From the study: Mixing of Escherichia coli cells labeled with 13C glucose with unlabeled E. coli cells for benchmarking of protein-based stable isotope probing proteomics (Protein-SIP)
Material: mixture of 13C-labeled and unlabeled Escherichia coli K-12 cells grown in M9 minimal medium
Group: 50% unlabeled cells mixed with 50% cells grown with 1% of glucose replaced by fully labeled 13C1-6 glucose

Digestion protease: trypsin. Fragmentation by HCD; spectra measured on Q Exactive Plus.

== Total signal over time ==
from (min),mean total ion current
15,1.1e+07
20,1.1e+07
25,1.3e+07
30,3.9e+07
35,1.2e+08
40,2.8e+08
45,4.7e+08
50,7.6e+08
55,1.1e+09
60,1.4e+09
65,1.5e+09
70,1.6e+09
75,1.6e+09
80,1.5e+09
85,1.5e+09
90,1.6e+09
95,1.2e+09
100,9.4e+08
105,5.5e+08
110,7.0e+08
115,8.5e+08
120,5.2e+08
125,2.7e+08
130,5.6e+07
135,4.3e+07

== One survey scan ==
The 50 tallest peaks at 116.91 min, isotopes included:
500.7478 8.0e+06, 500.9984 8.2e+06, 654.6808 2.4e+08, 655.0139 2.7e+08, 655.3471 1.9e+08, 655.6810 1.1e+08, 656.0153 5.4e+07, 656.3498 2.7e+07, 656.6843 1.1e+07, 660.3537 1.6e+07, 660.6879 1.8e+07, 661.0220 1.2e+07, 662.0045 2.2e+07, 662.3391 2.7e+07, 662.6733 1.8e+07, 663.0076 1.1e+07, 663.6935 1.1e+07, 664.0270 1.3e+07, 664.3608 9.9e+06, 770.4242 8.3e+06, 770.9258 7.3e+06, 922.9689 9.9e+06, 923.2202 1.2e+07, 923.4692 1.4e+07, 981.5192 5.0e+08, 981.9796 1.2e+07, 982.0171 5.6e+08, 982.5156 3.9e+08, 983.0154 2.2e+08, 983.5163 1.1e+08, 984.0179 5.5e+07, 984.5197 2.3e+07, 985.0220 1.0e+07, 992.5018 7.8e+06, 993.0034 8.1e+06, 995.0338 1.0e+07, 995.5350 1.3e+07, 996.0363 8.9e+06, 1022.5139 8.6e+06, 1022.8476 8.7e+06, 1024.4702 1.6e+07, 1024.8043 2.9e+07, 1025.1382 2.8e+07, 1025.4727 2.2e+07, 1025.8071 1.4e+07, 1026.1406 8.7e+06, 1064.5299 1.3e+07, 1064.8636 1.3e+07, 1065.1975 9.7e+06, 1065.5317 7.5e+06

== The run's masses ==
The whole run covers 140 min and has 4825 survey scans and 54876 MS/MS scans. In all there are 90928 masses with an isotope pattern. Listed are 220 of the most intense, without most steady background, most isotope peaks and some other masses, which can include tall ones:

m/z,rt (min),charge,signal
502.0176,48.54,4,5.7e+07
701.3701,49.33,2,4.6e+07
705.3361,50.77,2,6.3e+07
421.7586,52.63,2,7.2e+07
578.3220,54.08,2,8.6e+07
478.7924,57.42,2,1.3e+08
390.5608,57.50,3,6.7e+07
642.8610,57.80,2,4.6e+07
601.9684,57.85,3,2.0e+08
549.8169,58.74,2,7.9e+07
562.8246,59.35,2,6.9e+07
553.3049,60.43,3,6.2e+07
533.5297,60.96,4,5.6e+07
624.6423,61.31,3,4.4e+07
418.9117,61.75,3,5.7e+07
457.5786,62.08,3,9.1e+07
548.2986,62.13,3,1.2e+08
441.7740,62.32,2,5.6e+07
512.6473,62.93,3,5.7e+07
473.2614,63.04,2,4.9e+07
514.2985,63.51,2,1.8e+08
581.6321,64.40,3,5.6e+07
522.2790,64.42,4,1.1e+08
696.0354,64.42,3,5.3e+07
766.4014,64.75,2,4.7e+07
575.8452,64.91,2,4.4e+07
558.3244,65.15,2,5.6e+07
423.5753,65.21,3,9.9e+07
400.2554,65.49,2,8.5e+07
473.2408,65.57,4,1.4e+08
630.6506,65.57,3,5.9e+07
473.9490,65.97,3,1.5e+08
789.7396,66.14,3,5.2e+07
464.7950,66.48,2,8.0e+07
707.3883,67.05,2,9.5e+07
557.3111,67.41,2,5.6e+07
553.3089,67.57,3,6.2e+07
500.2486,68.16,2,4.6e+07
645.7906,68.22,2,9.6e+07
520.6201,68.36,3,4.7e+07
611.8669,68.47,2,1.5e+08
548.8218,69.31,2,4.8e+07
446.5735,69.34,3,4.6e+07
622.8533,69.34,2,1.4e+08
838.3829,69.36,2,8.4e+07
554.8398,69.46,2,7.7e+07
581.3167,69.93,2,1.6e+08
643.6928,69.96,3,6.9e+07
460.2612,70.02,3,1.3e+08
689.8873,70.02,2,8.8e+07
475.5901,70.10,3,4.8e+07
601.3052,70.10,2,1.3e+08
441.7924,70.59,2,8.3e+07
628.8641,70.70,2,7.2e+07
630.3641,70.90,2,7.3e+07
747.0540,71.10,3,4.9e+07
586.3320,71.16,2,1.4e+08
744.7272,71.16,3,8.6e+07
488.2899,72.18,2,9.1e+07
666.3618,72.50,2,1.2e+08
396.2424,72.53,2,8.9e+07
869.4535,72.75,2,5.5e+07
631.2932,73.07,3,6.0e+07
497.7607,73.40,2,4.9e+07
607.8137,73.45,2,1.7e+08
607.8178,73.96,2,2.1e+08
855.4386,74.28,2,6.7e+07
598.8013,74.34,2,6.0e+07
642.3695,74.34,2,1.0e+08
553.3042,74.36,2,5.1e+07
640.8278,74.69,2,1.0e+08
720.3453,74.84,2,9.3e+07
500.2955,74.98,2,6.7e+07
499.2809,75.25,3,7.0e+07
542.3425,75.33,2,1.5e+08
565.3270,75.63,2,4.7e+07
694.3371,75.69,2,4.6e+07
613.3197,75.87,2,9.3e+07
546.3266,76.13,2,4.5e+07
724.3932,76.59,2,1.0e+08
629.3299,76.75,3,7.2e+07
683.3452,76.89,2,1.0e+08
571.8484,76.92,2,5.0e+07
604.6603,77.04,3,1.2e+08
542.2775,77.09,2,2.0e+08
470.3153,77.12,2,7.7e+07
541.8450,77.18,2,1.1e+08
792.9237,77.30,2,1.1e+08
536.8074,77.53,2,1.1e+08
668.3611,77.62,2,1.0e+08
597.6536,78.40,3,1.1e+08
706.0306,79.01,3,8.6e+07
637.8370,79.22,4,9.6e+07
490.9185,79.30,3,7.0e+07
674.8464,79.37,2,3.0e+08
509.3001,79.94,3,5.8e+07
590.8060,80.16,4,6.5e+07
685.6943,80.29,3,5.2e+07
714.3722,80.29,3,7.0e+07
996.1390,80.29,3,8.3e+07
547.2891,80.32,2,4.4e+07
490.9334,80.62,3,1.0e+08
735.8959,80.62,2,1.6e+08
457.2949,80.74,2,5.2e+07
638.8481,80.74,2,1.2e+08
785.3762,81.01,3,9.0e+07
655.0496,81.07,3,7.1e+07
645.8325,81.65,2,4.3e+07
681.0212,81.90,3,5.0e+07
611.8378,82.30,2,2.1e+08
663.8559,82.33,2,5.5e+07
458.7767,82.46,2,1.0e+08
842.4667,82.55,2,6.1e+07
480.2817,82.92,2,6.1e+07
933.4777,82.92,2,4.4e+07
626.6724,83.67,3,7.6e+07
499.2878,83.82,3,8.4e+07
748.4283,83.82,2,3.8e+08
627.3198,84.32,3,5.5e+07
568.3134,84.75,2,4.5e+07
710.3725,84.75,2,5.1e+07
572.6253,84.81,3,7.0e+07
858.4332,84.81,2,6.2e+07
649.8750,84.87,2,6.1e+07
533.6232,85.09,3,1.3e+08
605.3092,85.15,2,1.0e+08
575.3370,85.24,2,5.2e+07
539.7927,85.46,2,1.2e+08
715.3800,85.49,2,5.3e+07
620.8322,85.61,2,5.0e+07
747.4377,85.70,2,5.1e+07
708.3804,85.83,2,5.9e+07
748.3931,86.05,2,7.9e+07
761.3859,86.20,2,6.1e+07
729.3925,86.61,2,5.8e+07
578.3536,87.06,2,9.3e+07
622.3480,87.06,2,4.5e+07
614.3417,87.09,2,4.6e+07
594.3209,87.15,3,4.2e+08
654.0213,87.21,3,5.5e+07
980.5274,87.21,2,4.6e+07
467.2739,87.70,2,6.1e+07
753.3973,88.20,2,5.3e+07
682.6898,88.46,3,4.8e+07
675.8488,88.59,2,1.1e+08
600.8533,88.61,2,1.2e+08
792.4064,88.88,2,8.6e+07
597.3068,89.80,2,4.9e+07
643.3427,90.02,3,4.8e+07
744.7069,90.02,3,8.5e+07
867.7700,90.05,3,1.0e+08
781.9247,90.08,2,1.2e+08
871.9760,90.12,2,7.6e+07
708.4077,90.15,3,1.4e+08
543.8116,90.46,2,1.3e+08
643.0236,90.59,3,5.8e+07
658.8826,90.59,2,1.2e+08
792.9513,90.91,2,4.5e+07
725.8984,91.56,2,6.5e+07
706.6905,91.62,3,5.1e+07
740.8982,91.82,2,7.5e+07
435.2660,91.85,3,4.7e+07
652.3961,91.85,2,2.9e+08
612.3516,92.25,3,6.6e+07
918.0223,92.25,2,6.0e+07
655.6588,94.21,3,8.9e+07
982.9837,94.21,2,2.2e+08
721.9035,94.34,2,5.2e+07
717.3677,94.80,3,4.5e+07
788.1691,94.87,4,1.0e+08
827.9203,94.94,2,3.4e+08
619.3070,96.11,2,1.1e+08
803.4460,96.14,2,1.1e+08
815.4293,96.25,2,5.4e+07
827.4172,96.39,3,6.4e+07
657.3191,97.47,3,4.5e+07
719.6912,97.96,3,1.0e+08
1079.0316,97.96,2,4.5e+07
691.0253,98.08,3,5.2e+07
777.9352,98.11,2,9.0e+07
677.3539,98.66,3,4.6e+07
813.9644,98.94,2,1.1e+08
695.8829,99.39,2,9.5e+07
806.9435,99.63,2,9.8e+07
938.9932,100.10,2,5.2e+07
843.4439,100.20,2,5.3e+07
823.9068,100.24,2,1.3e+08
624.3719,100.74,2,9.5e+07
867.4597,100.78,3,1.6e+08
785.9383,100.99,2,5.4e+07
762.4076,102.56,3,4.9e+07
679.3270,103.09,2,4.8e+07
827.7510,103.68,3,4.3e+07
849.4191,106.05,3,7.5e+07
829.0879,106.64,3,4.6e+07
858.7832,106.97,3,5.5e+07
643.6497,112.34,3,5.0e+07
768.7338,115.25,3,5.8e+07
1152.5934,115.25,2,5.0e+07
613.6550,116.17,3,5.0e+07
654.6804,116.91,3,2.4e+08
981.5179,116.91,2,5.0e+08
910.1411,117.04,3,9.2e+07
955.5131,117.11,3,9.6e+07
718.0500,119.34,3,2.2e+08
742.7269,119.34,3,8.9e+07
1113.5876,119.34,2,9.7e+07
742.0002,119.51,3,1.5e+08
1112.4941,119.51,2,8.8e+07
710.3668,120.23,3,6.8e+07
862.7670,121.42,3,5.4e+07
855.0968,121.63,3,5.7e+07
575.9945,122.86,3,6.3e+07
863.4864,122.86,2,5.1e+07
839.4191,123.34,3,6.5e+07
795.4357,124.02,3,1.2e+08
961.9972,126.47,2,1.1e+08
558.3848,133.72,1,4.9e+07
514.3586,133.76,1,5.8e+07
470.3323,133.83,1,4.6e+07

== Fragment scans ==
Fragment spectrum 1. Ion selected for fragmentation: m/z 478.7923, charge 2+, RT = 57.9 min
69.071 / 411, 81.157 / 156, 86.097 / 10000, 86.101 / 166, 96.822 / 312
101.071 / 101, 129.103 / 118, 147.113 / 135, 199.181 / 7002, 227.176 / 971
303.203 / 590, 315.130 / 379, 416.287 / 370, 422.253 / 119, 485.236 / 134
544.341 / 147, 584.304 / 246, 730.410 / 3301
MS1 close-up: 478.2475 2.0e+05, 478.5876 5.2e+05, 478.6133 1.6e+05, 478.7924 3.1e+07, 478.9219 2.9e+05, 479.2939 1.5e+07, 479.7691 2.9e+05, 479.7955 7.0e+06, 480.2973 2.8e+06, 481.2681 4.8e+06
Suggested sequence: IIGEQLGVK (secure, 99%)
Explained peaks: 86.097 = immonium L/I, 101.071 = immonium Q, 129.103 = y1-H2O, 147.113 = y1, 199.181 = a2, 227.176 = b2, 303.203 = y3, 315.130 = int(GEQ), 416.287 = y4, 422.253 = y8++, 544.341 = y5, 730.410 = y7

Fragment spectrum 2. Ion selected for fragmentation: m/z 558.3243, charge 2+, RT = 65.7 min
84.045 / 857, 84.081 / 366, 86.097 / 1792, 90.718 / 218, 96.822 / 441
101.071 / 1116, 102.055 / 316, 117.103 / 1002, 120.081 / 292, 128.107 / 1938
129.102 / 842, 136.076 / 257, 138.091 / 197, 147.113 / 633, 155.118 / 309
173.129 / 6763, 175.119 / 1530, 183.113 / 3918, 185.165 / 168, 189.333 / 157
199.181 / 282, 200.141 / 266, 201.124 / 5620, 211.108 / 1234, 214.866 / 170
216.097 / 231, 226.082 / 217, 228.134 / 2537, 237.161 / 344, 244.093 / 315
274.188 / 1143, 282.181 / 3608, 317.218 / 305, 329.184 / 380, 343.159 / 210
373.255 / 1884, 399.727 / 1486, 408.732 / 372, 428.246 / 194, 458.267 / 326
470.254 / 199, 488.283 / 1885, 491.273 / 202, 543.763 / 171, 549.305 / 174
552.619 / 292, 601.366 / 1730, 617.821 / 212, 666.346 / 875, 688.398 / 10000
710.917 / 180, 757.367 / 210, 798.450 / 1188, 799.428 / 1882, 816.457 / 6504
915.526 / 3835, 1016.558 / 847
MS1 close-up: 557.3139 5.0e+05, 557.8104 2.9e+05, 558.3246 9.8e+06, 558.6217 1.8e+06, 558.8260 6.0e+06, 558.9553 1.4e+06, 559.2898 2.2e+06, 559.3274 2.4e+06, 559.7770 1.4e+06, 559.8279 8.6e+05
Suggested sequence: VTVQSLDVVR (secure, 99%)
Explained peaks: 84.045 = immonium Q-NH3, 86.097 = immonium L/I, 101.071 = immonium Q, 173.129 = a2, 175.119 = y1, 183.113 = b2-H2O, 200.141 = int(VQ-CO), 201.124 = b2, 216.097 = int(QS), 228.134 = int(VQ), 274.188 = y2, 282.181 = b3-H2O, 329.184 = int(TVQ), 373.255 = y3, 399.727 = y7-H2O++, 408.732 = y7++, 428.246 = b4, 458.267 = y8++, 488.283 = y4, 601.366 = y5, 688.398 = y6, 798.450 = y7-H2O, 799.428 = y7-NH3, 816.457 = y7, 915.526 = y8

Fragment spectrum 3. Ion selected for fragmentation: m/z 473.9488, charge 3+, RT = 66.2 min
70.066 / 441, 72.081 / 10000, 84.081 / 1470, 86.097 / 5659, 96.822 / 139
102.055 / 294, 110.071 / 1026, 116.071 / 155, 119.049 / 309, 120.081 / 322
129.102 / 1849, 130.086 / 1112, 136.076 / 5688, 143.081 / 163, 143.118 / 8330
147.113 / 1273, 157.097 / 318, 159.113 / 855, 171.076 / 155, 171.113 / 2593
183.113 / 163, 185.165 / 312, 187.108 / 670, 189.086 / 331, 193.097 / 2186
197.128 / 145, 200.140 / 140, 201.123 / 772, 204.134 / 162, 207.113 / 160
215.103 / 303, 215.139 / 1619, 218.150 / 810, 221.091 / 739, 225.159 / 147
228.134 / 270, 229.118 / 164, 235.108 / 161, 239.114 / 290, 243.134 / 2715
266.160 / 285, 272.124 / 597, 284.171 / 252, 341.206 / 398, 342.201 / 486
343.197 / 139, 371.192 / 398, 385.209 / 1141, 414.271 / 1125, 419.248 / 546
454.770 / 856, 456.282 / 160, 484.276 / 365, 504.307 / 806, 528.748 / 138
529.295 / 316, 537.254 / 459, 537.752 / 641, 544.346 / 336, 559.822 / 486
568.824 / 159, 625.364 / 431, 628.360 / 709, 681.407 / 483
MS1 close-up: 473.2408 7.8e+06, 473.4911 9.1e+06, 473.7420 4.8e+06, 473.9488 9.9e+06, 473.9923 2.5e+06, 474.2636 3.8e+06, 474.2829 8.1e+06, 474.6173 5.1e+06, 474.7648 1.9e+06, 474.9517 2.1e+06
Suggested sequence: AVLEVAGVHNVLAK (secure, 99%)
Explained peaks: 72.081 = immonium V, 84.081 = immonium K-NH3, 86.097 = immonium L/I, 102.055 = immonium E, 110.071 = immonium H, 129.102 = y1-H2O, 130.086 = y1-NH3, 143.118 = a2, 147.113 = y1, 157.097 = int(GV), 171.113 = b2, 200.140 = y2-H2O, 201.123 = y2-NH3, 215.139 = int(LE-CO), 218.150 = y2, 228.134 = int(VAG), 229.118 = int(EV), 243.134 = int(LE), 341.206 = y6++, 342.201 = int(VLE), 419.248 = y8++, 454.770 = y9++, 504.307 = y10++, 544.346 = y5, 559.822 = y11-H2O++, 568.824 = y11++, 625.364 = y12++, 628.360 = b13-H2O++, 681.407 = y6

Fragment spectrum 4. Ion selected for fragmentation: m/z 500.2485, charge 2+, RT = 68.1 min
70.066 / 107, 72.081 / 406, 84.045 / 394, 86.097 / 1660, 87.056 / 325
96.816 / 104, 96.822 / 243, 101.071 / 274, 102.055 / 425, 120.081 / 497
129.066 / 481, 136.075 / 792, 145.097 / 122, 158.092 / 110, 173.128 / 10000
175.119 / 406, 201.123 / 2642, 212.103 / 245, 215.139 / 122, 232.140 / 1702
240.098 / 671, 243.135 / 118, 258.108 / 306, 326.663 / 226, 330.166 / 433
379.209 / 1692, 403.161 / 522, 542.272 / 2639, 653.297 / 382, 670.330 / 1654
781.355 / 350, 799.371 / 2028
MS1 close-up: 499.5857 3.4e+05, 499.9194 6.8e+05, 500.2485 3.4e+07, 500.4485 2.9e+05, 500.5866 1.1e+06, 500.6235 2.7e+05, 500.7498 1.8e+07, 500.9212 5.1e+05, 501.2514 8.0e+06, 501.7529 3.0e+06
Suggested sequence: SLEQYFGR (secure, 99%)
Explained peaks: 84.045 = immonium E-H2O, 86.097 = immonium L/I, 101.071 = immonium Q, 102.055 = immonium E, 120.081 = immonium F, 136.075 = immonium Y, 158.092 = y1-NH3, 173.128 = a2, 175.119 = y1, 201.123 = b2, 215.139 = int(LE-CO), 232.140 = y2, 240.098 = int(EQ-H2O), 243.135 = int(LE), 258.108 = int(EQ), 330.166 = b3, 379.209 = y3, 542.272 = y4, 670.330 = y5, 781.355 = y6-H2O, 799.371 = y6

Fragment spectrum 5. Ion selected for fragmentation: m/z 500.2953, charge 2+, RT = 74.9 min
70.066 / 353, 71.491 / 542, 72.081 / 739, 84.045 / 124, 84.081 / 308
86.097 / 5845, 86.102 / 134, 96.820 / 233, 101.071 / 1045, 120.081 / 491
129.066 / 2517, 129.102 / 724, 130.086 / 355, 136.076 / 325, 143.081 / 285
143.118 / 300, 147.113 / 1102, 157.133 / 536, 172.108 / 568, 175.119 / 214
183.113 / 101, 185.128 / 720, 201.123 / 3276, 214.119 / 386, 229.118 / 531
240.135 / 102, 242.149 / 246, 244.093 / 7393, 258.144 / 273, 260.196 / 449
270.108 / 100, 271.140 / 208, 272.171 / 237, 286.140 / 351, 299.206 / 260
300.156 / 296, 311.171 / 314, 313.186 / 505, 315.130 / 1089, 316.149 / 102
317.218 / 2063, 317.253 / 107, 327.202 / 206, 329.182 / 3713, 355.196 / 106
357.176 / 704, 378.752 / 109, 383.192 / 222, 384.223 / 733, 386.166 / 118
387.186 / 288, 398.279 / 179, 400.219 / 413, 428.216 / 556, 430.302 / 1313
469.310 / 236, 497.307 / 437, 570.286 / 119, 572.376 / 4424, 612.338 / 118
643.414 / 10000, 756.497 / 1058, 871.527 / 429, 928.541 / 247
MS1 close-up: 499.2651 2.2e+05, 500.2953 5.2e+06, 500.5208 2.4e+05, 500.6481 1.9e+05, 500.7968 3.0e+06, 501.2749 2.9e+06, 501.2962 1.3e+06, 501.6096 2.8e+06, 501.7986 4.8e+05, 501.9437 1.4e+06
Suggested sequence: AGDIAAAIGLK (secure, 99%)
Explained peaks: 84.081 = immonium K-NH3, 86.097 = immonium L/I, 101.071 = a2, 129.066 = b2, 129.102 = y1-H2O, 130.086 = y1-NH3, 143.081 = int(AA), 147.113 = y1, 157.133 = int(IA-CO), 185.128 = int(IA), 201.123 = int(DI-CO), 214.119 = int(AAA), 229.118 = int(DI), 242.149 = int(AIG), 244.093 = b3, 260.196 = y2, 286.140 = int(GDI), 299.206 = y3-H2O, 300.156 = int(DIA), 313.186 = int(AAIG), 317.218 = y3, 327.202 = int(IAAA), 329.182 = a4, 357.176 = b4, 378.752 = y8++, 400.219 = a5, 428.216 = b5, 430.302 = y4, 570.286 = b7, 572.376 = y6, 643.414 = y7, 756.497 = y8, 871.527 = y9, 928.541 = y10

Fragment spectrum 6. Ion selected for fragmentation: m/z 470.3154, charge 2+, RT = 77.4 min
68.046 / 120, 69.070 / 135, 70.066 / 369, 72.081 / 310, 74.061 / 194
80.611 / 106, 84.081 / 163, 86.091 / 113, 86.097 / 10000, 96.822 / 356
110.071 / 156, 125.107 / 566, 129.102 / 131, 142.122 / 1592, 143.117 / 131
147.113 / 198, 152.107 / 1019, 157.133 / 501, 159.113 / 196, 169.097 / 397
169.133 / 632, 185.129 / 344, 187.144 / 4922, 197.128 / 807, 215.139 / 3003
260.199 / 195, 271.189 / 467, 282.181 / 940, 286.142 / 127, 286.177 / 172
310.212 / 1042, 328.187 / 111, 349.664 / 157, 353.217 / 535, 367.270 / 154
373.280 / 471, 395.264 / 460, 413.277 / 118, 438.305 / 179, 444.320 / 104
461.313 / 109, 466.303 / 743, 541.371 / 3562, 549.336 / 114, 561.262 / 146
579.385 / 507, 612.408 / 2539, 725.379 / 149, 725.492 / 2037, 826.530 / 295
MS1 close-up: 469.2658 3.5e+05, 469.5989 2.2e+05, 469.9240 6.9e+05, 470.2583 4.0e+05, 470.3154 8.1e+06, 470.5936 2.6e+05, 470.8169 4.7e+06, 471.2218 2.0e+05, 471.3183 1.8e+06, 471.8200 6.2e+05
Suggested sequence: LTIAPALLK (secure, 99%)
Explained peaks: 70.066 = immonium P, 74.061 = immonium T, 84.081 = immonium K-NH3, 86.097 = immonium L/I, 129.102 = y1-H2O, 147.113 = y1, 157.133 = int(IA-CO), 169.097 = int(AP), 185.129 = int(IA), 187.144 = a2, 197.128 = b2-H2O, 215.139 = b2, 260.199 = y2, 271.189 = y5++, 282.181 = int(IAP), 286.177 = int(TIA), 310.212 = b3-H2O, 353.217 = int(IAPA), 373.280 = y3, 395.264 = int(PALL), 444.320 = y4, 461.313 = p-H2O++, 541.371 = y5, 549.336 = b6-H2O, 612.408 = y6, 725.492 = y7

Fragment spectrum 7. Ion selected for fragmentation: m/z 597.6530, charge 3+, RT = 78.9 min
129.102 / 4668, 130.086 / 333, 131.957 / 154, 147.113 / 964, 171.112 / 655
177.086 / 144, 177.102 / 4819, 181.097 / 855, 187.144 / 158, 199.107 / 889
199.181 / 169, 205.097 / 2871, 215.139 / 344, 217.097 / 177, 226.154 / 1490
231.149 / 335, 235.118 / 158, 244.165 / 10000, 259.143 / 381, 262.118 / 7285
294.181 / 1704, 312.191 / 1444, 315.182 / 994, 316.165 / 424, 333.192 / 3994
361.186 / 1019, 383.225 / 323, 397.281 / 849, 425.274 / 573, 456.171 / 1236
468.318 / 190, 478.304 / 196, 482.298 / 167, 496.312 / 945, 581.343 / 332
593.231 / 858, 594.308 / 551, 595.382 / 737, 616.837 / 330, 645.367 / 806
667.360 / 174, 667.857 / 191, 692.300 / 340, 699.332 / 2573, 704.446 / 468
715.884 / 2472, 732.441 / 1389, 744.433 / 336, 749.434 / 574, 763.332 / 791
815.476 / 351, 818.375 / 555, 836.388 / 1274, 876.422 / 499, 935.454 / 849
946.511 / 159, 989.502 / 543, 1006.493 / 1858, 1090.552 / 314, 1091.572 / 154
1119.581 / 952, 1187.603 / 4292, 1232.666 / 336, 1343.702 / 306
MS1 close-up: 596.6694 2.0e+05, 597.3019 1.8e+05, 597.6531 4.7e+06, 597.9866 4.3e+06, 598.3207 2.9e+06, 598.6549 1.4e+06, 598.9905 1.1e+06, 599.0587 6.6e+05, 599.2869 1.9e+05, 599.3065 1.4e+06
Suggested sequence: GFGVPTLIAVHPENDPK (secure, 99%)
Explained peaks: 129.102 = y1-H2O, 130.086 = y1-NH3, 147.113 = y1, 171.112 = int(AV), 177.102 = a2, 181.097 = int(PT-H2O), 187.144 = int(TL-CO), 199.107 = int(PT), 205.097 = b2, 215.139 = int(TL), 226.154 = y2-H2O, 235.118 = int(HP), 244.165 = y2, 262.118 = b3, 294.181 = int(PTL-H2O), 312.191 = int(PTL), 333.192 = a4, 361.186 = b4, 397.281 = int(LIAV), 425.274 = int(PTLI), 456.171 = int(PEND), 496.312 = int(PTLIA), 595.382 = int(PTLIAV), 616.837 = y11++, 667.360 = y12++, 667.857 = y12++ isotope, 699.332 = y6, 715.884 = y13++, 818.375 = y7-H2O, 836.388 = y7, 935.454 = y8, 1006.493 = y9, 1119.581 = y10, 1232.666 = y11
Further peaks fit a co-eluting peptide: DRLPVPAPMAVGAIQTR (3+), giving 581.343 = b5, 645.367 = y6, 744.433 = y7, 749.434 = b7, 815.476 = y8, 946.511 = y9

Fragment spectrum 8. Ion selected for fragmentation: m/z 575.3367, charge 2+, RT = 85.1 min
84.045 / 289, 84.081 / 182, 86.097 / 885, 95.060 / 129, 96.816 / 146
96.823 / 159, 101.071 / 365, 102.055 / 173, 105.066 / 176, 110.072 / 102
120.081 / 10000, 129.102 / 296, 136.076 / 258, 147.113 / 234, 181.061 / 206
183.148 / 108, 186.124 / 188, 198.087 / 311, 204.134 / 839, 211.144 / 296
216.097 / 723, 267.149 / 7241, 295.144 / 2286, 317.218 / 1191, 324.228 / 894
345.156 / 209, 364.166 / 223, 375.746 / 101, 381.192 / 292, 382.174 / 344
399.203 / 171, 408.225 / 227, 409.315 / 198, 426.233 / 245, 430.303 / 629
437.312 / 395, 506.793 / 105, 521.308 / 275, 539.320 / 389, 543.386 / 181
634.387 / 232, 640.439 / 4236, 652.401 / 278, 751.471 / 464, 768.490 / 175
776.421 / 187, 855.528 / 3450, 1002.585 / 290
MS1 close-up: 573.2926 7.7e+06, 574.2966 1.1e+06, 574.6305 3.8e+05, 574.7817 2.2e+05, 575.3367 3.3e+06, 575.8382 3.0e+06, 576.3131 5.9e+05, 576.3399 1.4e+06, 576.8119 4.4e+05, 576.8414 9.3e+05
Suggested sequence: FFSQPLLLGK (secure, 99%)
Explained peaks: 84.045 = immonium Q-NH3, 84.081 = immonium K-NH3, 86.097 = immonium L/I, 101.071 = immonium Q, 120.081 = immonium F, 129.102 = y1-H2O, 147.113 = y1, 183.148 = int(PL-CO), 186.124 = y2-H2O, 198.087 = int(SQ-H2O), 204.134 = y2, 211.144 = int(PL), 216.097 = int(SQ), 267.149 = a2, 295.144 = b2, 317.218 = y3, 324.228 = int(PLL), 364.166 = b3-H2O, 382.174 = b3, 426.233 = int(SQPL), 430.303 = y4, 437.312 = int(PLLL), 543.386 = y5, 640.439 = y6, 751.471 = y7-NH3, 768.490 = y7, 855.528 = y8

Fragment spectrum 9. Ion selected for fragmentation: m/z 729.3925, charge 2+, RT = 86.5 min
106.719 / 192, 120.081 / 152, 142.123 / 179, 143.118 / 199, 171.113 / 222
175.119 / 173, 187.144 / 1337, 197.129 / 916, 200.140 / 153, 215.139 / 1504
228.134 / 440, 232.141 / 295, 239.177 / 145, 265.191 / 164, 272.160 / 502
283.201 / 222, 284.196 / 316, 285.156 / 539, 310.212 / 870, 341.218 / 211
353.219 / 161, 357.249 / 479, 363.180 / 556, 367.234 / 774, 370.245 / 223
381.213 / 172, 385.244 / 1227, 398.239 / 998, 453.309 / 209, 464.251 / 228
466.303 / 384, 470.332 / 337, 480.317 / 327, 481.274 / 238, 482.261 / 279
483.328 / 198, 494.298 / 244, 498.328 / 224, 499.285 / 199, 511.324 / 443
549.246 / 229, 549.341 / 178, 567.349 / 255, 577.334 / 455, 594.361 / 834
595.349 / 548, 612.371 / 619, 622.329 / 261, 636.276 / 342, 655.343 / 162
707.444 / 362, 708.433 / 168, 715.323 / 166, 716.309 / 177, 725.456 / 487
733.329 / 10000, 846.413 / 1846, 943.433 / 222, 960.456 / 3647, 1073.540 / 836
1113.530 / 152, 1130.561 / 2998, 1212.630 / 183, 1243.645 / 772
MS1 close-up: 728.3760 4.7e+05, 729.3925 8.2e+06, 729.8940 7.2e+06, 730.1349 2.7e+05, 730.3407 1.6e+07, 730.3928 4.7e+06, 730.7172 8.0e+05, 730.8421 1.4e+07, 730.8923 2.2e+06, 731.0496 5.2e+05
Suggested sequence: ITIGLNLPSGEMGR (secure, 99%)
Explained peaks: 143.118 = int(IG-CO), 171.113 = int(IG), 175.119 = y1, 187.144 = a2, 197.129 = b2-H2O, 200.140 = int(LN-CO), 215.139 = b2, 228.134 = int(LN), 232.141 = y2, 272.160 = int(TIG), 284.196 = int(IGL), 285.156 = int(GLN), 310.212 = b3-H2O, 341.218 = int(LNL), 357.249 = a4, 363.180 = y3, 367.234 = b4-H2O, 385.244 = b4, 398.239 = int(IGLN), 470.332 = a5, 480.317 = b5-H2O, 498.328 = b5, 549.246 = y5, 594.361 = b6-H2O, 595.349 = b6-NH3, 612.371 = b6, 622.329 = y12++, 636.276 = y6, 707.444 = b7-H2O, 708.433 = b7-NH3, 715.323 = y7-H2O, 716.309 = y7-NH3, 725.456 = b7, 733.329 = y7, 846.413 = y8, 943.433 = y9-NH3, 960.456 = y9, 1073.540 = y10, 1113.530 = y11-NH3, 1130.561 = y11, 1243.645 = y12

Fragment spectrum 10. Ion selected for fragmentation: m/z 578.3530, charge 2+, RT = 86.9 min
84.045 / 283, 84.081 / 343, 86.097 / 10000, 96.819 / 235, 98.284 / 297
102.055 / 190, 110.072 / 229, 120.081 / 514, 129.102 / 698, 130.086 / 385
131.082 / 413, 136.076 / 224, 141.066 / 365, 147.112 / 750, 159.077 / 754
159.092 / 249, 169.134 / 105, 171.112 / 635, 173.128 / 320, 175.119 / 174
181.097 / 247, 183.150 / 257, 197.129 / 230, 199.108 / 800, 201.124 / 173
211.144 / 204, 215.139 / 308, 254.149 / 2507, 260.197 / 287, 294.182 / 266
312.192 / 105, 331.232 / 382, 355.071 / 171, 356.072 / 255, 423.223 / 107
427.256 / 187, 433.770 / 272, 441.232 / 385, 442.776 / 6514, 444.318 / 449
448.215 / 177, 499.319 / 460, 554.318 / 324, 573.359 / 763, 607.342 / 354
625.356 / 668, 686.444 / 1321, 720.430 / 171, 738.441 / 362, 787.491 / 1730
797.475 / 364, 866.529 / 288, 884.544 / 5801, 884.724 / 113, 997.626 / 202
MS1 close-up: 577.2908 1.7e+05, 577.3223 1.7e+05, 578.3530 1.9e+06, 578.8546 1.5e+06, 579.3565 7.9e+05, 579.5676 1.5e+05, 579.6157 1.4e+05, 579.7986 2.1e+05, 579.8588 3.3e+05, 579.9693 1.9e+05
Suggested sequence: ASLPTIELALK (secure, 99%)
Explained peaks: 84.045 = immonium E-H2O, 84.081 = immonium K-NH3, 86.097 = immonium L/I, 102.055 = immonium E, 129.102 = y1-H2O, 130.086 = y1-NH3, 131.082 = a2, 141.066 = b2-H2O, 147.112 = y1, 159.077 = b2, 171.112 = int(PT-CO), 173.128 = int(SL-CO), 181.097 = int(PT-H2O), 183.150 = int(LP-CO), 197.129 = int(TI-H2O), 199.108 = int(PT), 201.124 = int(SL), 211.144 = int(LP), 215.139 = int(TI), 254.149 = b3-H2O, 260.197 = y2, 294.182 = int(LPT-H2O), 312.192 = int(LPT), 331.232 = y3, 427.256 = int(IELA), 433.770 = y8-H2O++, 441.232 = int(PTIE), 442.776 = y8++, 444.318 = y4, 499.319 = y9++, 554.318 = int(PTIEL), 573.359 = y5, 625.356 = int(PTIELA), 686.444 = y6, 787.491 = y7, 866.529 = y8-H2O, 884.544 = y8, 997.626 = y9

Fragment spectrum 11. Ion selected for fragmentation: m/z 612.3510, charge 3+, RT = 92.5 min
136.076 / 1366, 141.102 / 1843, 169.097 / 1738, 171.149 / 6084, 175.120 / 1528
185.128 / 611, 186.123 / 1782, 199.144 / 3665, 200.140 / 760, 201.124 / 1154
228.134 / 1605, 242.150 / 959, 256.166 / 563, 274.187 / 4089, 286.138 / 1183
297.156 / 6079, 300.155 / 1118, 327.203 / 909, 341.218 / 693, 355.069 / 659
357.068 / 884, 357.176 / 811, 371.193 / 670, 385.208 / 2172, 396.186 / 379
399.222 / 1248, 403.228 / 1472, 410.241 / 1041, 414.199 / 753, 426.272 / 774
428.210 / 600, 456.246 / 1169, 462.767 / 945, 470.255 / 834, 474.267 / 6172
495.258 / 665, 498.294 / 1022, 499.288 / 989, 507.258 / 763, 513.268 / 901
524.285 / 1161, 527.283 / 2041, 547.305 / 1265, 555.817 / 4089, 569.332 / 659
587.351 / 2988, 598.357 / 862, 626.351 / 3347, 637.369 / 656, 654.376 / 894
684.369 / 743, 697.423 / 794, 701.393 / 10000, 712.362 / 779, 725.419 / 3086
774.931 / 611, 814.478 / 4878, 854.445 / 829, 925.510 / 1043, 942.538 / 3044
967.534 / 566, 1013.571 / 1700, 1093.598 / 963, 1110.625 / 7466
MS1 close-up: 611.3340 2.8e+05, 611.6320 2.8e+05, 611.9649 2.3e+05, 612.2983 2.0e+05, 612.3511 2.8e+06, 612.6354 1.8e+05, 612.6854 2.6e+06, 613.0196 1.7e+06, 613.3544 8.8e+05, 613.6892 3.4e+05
Suggested sequence: VVADIAGVPAQINIAEVR (secure, 99%)
Explained peaks: 141.102 = int(PA-CO), 169.097 = int(PA), 171.149 = a2, 175.120 = y1, 185.128 = int(IA), 199.144 = b2, 200.140 = int(IN-CO), 228.134 = int(IN), 242.150 = int(QI), 274.187 = y2, 286.138 = int(VAD), 297.156 = int(PAQ), 300.155 = int(ADI), 341.218 = int(INI), 357.176 = int(DIAG), 371.193 = int(ADIA), 385.208 = b4, 399.222 = int(VADI), 403.228 = y3, 410.241 = int(PAQI), 462.767 = y8-H2O++, 474.267 = y4, 498.294 = b5, 524.285 = int(PAQIN), 547.305 = y10-NH3++, 555.817 = y10++, 569.332 = b6, 587.351 = y5, 598.357 = a7, 626.351 = b7, 637.369 = int(PAQINI), 684.369 = y6-NH3, 697.423 = a8, 701.393 = y6, 725.419 = b8, 814.478 = y7, 925.510 = y8-NH3, 942.538 = y8, 1013.571 = y9, 1093.598 = y10-NH3, 1110.625 = y10

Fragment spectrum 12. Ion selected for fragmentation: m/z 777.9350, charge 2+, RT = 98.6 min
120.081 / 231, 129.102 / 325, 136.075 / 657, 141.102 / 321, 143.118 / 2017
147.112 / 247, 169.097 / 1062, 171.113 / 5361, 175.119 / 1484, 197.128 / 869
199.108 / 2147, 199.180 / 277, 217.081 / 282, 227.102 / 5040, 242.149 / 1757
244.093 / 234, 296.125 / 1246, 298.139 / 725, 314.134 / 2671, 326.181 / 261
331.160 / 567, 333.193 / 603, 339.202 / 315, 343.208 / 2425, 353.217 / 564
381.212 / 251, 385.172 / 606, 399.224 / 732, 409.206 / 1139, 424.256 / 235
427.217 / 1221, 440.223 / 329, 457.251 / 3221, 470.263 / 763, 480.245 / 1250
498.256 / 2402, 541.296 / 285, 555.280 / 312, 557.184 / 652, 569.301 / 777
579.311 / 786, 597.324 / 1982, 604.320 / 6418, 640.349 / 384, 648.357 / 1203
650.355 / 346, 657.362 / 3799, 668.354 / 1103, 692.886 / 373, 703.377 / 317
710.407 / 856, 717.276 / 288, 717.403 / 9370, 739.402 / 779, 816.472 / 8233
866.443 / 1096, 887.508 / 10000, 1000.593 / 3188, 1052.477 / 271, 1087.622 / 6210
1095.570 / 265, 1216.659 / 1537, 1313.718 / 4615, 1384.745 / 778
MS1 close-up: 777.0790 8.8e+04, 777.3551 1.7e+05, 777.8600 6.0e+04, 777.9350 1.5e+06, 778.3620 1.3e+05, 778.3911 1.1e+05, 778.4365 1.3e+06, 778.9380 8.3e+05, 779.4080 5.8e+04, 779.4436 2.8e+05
Suggested sequence: VAAPESLAVLFNPAR (secure, 99%)
Explained peaks: 120.081 = immonium F, 141.102 = int(AP-CO), 143.118 = a2, 169.097 = int(AP), 171.113 = b2, 175.119 = y1, 199.108 = int(PE-CO), 217.081 = int(ES), 227.102 = int(PE), 242.149 = b3, 296.125 = int(PES-H2O), 298.139 = int(APE), 314.134 = int(PES), 326.181 = y3-NH3, 339.202 = b4, 343.208 = y3, 385.172 = int(APES), 427.217 = int(PESL), 440.223 = y4-NH3, 457.251 = y4, 498.256 = int(PESLA), 555.280 = b6, 597.324 = int(PESLAV), 604.320 = y5, 648.357 = y12-H2O++, 650.355 = b7-H2O, 657.362 = y12++, 668.354 = b7, 692.886 = y13++, 717.403 = y6, 739.402 = b8, 816.472 = y7, 887.508 = y8, 1000.593 = y9, 1087.622 = y10, 1216.659 = y11, 1313.718 = y12, 1384.745 = y13

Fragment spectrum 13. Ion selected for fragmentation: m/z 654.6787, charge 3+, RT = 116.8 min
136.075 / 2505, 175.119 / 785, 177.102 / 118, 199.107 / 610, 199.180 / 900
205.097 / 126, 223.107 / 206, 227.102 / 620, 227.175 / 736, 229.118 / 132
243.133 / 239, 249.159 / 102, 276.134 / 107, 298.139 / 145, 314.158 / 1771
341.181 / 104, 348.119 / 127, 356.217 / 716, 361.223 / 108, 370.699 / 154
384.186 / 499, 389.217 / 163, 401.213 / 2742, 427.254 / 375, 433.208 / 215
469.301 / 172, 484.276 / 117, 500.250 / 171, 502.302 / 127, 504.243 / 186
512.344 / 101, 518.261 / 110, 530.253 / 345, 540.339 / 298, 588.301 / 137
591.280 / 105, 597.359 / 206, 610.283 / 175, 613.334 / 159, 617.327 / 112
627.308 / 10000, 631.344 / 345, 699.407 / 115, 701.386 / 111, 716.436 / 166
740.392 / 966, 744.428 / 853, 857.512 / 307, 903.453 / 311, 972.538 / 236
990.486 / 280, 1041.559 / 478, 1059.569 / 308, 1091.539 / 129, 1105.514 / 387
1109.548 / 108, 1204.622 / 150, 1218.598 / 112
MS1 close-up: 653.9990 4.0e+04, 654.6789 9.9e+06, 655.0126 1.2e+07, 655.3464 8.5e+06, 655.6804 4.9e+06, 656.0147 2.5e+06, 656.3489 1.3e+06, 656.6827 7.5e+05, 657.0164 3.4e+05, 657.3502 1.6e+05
Suggested sequence: ILELAGFLDSYIPEPER (secure, 99%)
Explained peaks: 136.075 = immonium Y, 175.119 = y1, 177.102 = int(GF-CO), 199.107 = int(PE-CO), 199.180 = a2, 205.097 = int(GF), 227.102 = int(PE), 227.175 = b2, 229.118 = int(LD), 243.133 = int(LE), 276.134 = int(AGF), 314.158 = y5++, 356.217 = b3, 370.699 = y6++, 384.186 = y3-NH3, 389.217 = int(LAGF), 401.213 = y3, 427.254 = int(LELA), 433.208 = int(GFLD), 469.301 = b4, 512.344 = a5, 530.253 = y4, 540.339 = b5, 597.359 = b6, 610.283 = y5-NH3, 627.308 = y5, 716.436 = a7, 740.392 = y6, 744.428 = b7, 857.512 = b8, 903.453 = y7, 972.538 = b9, 990.486 = y8, 1041.559 = b10-H2O, 1059.569 = b10, 1105.514 = y9, 1204.622 = b11-H2O, 1218.598 = y10

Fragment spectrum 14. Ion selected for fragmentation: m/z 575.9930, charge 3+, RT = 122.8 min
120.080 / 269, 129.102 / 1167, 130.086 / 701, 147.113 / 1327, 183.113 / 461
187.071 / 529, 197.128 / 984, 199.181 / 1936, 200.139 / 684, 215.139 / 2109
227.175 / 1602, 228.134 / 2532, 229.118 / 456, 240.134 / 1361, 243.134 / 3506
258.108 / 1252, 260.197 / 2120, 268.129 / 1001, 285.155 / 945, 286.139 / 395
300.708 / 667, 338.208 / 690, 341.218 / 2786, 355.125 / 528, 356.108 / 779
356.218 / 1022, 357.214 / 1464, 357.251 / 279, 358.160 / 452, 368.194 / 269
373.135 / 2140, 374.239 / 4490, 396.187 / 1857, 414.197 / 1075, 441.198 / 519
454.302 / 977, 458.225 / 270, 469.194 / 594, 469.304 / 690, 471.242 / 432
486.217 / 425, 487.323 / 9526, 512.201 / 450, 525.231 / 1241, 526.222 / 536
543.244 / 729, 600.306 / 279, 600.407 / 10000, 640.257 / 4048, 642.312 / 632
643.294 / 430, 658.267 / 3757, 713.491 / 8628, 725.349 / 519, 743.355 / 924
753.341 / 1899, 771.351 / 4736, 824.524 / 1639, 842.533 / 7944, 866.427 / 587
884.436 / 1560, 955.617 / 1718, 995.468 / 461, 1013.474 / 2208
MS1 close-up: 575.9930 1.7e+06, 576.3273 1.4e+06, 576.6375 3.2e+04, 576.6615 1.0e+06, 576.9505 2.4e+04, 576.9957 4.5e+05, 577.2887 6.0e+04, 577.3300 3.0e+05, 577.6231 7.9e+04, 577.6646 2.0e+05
Suggested sequence: EGVQEDILEILLNLK (secure, 99%)
Explained peaks: 129.102 = y1-H2O, 130.086 = y1-NH3, 147.113 = y1, 187.071 = b2, 199.181 = int(IL-CO), 200.139 = int(VQ-CO), 215.139 = int(LE-CO), 227.175 = int(IL), 228.134 = int(VQ), 229.118 = int(DI), 243.134 = int(LE), 258.108 = int(QE), 260.197 = y2, 268.129 = b3-H2O, 285.155 = int(GVQ), 286.139 = b3, 300.708 = y5++, 338.208 = int(ILE-H2O), 341.218 = int(LLN), 355.125 = int(QED-H2O), 356.218 = int(ILE), 357.214 = y3-NH3, 357.251 = y6++, 358.160 = int(EDI), 373.135 = int(QED), 374.239 = y3, 396.187 = b4-H2O, 414.197 = b4, 454.302 = int(ILLN), 469.304 = y8-H2O++, 471.242 = int(EDIL), 486.217 = int(QEDI), 487.323 = y4, 525.231 = b5-H2O, 543.244 = b5, 600.407 = y5, 640.257 = b6-H2O, 658.267 = b6, 713.491 = y6, 743.355 = a7, 753.341 = b7-H2O, 771.351 = b7, 824.524 = y7-H2O, 842.533 = y7, 866.427 = b8-H2O, 884.436 = b8, 955.617 = y8, 995.468 = b9-H2O, 1013.474 = b9

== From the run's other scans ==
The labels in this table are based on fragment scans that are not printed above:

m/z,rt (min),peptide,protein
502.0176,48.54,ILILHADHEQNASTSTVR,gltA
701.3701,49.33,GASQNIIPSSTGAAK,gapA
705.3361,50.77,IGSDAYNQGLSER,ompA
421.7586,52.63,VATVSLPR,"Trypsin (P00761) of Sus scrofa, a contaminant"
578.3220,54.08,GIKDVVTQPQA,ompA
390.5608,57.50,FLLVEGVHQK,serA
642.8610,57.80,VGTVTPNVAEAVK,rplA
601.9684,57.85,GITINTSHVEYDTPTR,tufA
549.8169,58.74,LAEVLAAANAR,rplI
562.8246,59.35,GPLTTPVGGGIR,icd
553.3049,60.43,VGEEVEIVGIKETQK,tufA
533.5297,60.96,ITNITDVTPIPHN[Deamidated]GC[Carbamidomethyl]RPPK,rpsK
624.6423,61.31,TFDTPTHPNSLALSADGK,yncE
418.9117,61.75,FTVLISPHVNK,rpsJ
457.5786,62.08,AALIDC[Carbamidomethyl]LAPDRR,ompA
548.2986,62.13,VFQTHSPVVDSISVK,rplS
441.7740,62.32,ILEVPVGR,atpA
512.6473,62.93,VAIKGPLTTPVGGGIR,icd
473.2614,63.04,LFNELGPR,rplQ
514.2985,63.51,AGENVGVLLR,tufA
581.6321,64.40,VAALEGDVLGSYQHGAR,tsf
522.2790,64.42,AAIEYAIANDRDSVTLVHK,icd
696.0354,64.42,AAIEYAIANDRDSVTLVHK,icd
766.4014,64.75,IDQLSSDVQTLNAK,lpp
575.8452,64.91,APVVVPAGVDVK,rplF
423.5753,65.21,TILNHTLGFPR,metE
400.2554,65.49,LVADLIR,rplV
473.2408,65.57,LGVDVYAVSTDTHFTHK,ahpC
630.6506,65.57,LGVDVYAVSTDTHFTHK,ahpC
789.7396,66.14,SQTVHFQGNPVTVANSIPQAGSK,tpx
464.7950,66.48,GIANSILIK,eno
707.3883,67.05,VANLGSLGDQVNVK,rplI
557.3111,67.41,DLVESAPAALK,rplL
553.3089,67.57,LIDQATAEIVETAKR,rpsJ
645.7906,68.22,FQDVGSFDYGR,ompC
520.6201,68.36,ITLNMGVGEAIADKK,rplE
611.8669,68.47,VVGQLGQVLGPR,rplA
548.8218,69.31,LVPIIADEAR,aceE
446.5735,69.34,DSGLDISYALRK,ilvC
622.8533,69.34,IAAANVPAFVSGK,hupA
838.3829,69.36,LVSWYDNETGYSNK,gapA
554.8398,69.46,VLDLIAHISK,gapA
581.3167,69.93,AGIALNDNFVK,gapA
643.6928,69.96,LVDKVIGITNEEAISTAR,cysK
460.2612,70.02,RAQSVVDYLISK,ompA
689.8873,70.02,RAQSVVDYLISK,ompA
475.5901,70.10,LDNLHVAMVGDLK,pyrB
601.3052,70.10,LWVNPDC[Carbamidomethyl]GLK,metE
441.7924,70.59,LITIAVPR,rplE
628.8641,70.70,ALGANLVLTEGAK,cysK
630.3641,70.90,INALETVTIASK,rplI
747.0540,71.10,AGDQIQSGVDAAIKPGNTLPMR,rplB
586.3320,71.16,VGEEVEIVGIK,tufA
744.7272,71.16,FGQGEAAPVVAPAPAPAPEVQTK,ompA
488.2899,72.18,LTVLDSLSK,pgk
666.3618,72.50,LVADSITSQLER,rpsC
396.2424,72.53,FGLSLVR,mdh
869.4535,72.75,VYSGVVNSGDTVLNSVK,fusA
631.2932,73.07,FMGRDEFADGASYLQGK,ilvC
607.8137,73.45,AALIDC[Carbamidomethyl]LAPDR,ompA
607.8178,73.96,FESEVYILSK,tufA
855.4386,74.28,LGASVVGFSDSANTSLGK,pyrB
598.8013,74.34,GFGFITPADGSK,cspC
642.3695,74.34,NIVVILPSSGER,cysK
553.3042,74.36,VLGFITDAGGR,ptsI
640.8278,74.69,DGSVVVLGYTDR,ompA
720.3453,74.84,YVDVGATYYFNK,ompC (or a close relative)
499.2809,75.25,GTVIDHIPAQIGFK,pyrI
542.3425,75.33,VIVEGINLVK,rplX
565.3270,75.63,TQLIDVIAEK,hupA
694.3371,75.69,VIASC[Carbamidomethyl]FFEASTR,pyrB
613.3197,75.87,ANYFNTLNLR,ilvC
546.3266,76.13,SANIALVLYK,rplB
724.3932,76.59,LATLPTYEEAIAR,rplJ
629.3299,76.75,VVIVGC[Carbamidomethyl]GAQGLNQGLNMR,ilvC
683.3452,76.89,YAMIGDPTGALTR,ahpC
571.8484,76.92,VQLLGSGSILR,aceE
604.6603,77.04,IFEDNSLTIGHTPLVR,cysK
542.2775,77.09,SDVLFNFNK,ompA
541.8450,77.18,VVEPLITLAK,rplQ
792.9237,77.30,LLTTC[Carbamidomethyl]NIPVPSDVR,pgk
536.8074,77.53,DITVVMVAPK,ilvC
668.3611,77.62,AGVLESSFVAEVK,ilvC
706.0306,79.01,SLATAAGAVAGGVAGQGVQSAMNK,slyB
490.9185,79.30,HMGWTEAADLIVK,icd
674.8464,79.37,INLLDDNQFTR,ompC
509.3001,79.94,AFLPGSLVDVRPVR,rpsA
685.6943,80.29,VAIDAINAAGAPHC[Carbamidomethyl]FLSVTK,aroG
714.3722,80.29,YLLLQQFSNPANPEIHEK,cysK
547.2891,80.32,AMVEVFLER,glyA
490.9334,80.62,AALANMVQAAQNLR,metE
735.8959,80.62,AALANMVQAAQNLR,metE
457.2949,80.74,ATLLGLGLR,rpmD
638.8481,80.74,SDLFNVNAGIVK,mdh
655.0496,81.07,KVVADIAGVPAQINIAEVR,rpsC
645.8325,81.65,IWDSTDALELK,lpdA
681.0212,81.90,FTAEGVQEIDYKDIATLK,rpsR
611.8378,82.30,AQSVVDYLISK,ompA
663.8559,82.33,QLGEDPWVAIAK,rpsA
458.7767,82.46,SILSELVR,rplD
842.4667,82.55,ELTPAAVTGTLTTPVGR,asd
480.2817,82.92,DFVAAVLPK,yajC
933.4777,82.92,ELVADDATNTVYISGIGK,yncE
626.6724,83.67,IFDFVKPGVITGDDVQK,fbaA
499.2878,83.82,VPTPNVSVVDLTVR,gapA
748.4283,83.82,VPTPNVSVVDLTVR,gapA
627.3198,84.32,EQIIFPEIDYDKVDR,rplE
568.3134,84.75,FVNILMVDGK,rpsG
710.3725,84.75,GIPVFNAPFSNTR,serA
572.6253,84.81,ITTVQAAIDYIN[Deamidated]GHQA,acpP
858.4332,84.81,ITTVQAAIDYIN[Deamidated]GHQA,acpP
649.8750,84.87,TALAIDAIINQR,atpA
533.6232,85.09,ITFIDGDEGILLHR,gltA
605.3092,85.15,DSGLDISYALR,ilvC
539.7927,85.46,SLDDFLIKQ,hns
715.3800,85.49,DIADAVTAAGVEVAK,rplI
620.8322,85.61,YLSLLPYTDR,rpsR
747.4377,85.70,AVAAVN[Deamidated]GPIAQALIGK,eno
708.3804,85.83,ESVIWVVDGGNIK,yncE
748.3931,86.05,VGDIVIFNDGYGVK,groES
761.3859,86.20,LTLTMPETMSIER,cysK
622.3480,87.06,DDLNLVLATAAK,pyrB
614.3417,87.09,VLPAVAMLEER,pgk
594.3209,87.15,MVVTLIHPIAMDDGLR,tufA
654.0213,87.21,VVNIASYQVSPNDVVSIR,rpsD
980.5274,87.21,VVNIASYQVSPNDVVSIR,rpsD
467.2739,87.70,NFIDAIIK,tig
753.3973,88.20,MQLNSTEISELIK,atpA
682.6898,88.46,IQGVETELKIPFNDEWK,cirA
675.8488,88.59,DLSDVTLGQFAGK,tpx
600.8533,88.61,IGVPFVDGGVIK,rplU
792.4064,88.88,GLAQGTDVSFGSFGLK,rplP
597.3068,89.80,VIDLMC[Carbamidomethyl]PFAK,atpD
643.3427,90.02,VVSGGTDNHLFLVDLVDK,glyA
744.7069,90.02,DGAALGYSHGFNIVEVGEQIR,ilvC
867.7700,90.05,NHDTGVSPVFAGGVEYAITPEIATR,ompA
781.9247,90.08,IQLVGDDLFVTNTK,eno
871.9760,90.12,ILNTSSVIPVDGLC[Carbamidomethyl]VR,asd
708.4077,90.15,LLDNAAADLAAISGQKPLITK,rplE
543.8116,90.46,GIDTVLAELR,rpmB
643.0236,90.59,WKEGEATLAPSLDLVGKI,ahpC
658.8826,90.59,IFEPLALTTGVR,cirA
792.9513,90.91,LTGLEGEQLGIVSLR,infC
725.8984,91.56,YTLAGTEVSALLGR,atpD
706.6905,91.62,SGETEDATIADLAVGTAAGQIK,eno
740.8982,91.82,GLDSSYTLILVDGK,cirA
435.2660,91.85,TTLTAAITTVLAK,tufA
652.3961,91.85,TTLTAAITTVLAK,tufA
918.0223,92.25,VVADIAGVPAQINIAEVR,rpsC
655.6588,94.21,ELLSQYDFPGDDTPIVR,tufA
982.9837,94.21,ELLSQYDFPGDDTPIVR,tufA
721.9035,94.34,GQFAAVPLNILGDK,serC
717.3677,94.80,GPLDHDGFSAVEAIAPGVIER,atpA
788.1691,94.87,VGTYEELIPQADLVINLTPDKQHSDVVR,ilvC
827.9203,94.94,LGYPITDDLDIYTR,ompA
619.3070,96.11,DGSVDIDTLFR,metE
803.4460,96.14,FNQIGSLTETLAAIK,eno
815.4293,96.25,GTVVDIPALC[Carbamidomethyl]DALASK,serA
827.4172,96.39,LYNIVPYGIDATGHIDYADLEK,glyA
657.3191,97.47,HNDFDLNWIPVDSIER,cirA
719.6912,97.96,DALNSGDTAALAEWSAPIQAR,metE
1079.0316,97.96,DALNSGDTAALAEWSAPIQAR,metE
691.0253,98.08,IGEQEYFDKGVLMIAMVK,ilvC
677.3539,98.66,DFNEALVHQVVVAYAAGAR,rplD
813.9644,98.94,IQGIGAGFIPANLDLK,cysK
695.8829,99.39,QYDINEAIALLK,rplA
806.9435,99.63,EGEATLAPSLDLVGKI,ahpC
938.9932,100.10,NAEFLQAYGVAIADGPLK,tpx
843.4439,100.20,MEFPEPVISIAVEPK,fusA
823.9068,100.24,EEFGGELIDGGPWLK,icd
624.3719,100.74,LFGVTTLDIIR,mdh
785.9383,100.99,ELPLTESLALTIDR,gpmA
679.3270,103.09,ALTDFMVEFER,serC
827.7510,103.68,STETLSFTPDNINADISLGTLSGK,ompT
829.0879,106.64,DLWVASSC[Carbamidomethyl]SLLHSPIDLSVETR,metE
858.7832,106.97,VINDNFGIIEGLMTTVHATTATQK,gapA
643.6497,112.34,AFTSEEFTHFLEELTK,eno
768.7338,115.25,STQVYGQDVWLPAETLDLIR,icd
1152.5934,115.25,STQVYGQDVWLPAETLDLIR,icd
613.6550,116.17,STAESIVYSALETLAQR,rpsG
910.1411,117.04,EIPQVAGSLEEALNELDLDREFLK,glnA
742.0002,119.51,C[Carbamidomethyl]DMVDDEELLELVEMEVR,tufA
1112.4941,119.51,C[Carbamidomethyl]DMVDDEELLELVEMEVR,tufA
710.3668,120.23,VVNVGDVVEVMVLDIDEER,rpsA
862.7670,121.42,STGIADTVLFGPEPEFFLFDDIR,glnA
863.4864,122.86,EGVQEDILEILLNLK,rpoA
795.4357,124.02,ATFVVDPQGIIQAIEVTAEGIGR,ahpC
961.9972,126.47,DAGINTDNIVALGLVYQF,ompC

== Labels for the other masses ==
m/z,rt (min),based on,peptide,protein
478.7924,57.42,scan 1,IIGEQLGVK,acpP
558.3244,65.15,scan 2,VTVQSLDVVR,rplC
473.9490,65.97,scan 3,AVLEVAGVHNVLAK,rpsE
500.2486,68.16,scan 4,SLEQYFGR,rpsI
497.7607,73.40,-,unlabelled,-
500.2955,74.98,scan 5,AGDIAAAIGLK,fusA
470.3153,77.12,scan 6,LTIAPALLK,talB
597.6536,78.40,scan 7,GFGVPTLIAVHPENDPK,ilvC
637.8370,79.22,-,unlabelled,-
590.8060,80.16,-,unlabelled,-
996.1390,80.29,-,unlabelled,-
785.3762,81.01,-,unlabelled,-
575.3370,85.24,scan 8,FFSQPLLLGK,mdh
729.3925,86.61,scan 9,ITIGLNLPSGEMGR,pyrI
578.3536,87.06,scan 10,ASLPTIELALK,pgk
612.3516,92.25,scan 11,VVADIAGVPAQINIAEVR,rpsC
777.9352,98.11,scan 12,VAAPESLAVLFNPAR,yncE
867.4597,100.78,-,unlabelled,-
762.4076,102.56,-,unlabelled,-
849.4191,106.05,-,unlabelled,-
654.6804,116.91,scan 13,ILELAGFLDSYIPEPER,tufA
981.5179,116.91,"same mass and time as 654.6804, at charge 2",ILELAGFLDSYIPEPER,tufA
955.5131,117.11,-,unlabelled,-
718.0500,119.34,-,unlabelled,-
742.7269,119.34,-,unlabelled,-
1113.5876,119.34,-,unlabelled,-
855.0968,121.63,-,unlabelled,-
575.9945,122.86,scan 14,EGVQEDILEILLNLK,rpoA
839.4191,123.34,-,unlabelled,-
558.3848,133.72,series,"probably an ethoxylated polymer, one of a series with steps of C2H4O",-
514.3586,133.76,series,"probably an ethoxylated polymer, one of a series with steps of C2H4O",-
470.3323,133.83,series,"probably an ethoxylated polymer, one of a series with steps of C2H4O",-

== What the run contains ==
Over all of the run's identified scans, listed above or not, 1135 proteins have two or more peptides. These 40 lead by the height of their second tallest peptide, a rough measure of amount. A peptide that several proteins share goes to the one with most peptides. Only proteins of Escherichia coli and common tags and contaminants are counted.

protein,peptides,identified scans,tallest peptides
"Elongation factor Tu (tufA, P0A6N3)",36,1064,4.2e+08 2.9e+08 2.4e+08
"Outer membrane protein A (ompA, P0A911)",22,226,3.4e+08 2.1e+08 2.0e+08
"Glyceraldehyde-3-phosphate dehydrogenase A (gapA, P0A9B4)",34,397,3.8e+08 1.6e+08 8.4e+07
"5-methyltetrahydropteroyltriglutamate--homocysteine methyltransferase (metE, P25665)",42,464,1.6e+08 1.3e+08 1.1e+08
"Alkyl hydroperoxide reductase C (ahpC, P0AE10)",19,126,1.4e+08 1.2e+08 1.0e+08
"Ketol-acid reductoisomerase (NADP(+)) (ilvC, P05793)",42,412,1.1e+08 1.1e+08 1.0e+08
"Isocitrate dehydrogenase [NADP] (icd, P08200)",30,315,1.3e+08 1.1e+08 7.0e+07
"Outer membrane porin C (ompC, P06996)",30,280,3.0e+08 1.1e+08 9.6e+07
"Enolase (eno, P0A6Q1)",28,226,1.2e+08 1.1e+08 8.0e+07
"Cysteine synthase A (cysK, P0ABK6)",23,179,1.2e+08 1.1e+08 1.0e+08
"Large ribosomal subunit protein uL1 (rplA, P0A7L2)",16,185,1.5e+08 9.5e+07 4.6e+07
"Malate dehydrogenase (mdh, P61891)",21,147,1.2e+08 9.5e+07 8.9e+07
"Phosphoglycerate kinase (pgk, Q8XD03)",29,178,1.1e+08 9.3e+07 9.1e+07
"Large ribosomal subunit protein uL5 (rplE, P62401)",17,85,1.4e+08 8.3e+07 5.5e+07
"Large ribosomal subunit protein bL9 (rplI, P0A7R3)",15,156,9.5e+07 7.9e+07 7.3e+07
"Colicin I receptor (cirA, P17315)",43,275,1.2e+08 7.5e+07 4.8e+07
"Small ribosomal subunit protein uS3 (rpsC, P0A7V5)",12,72,1.2e+08 7.1e+07 6.6e+07
"Acyl carrier protein (acpP, P0A6B0)",3,45,1.3e+08 7.0e+07 4.5e+06
"Aspartate-semialdehyde dehydrogenase (asd, P0A9R0)",19,75,7.6e+07 6.1e+07 2.3e+07
"Uncharacterized protein YncE (yncE, P76116)",18,177,9.0e+07 5.9e+07 4.4e+07
"Small ribosomal subunit protein bS1 (rpsA, P0AG69)",40,250,6.8e+07 5.8e+07 5.5e+07
"Aspartate carbamoyltransferase regulatory chain (pyrI, P0A7F5)",14,48,7.0e+07 5.8e+07 3.1e+07
"Citrate synthase (gltA, P0ABH7)",24,175,1.3e+08 5.7e+07 5.3e+07
"Small ribosomal subunit protein uS10 (rpsJ, P0A7R7)",10,89,6.2e+07 5.7e+07 3.6e+07
"ATP synthase subunit alpha (atpA, P0ABB2)",27,177,6.1e+07 5.6e+07 5.3e+07
"Elongation factor G (fusA, P0A6N0)",37,280,6.7e+07 5.5e+07 5.3e+07
"Glutamine synthetase (glnA, P0A9C7)",25,122,9.2e+07 5.4e+07 4.8e+07
"D-3-phosphoglycerate dehydrogenase (serA, P0A9T2)",15,86,6.7e+07 5.4e+07 5.1e+07
"Large ribosomal subunit protein uL3 (rplC, P60440)",10,119,5.6e+07 5.3e+07 4.3e+07
"Thiol peroxidase (tpx, P0A864)",9,52,1.1e+08 5.2e+07 5.2e+07
"Small ribosomal subunit protein bS18 (rpsR, P0A7T9)",5,25,5.0e+07 5.0e+07 9.9e+06
"ATP synthase subunit beta (atpD, P0ABB6)",32,218,6.5e+07 4.9e+07 4.0e+07
"Large ribosomal subunit protein bL17 (rplQ, P0AG46)",8,62,1.1e+08 4.9e+07 1.7e+07
"Pyruvate dehydrogenase E1 component (aceE, P0AFG9)",52,236,5.0e+07 4.8e+07 3.9e+07
"Serine hydroxymethyltransferase (glyA, Q8XA55)",20,127,6.4e+07 4.8e+07 4.4e+07
"Phosphoserine aminotransferase (serC, P23721)",19,123,5.2e+07 4.8e+07 3.2e+07
"Aspartate carbamoyltransferase catalytic subunit (pyrB, P0A788)",18,101,6.7e+07 4.8e+07 4.8e+07
"DNA-binding protein HU-alpha (hupA, P0ACF2)",6,28,1.4e+08 4.7e+07 2.3e+07
"Large ribosomal subunit protein uL4 (rplD, P60725)",14,92,1.0e+08 4.6e+07 2.5e+07
"Large ribosomal subunit protein uL2 (rplB, P60424)",14,123,4.9e+07 4.5e+07 3.3e+07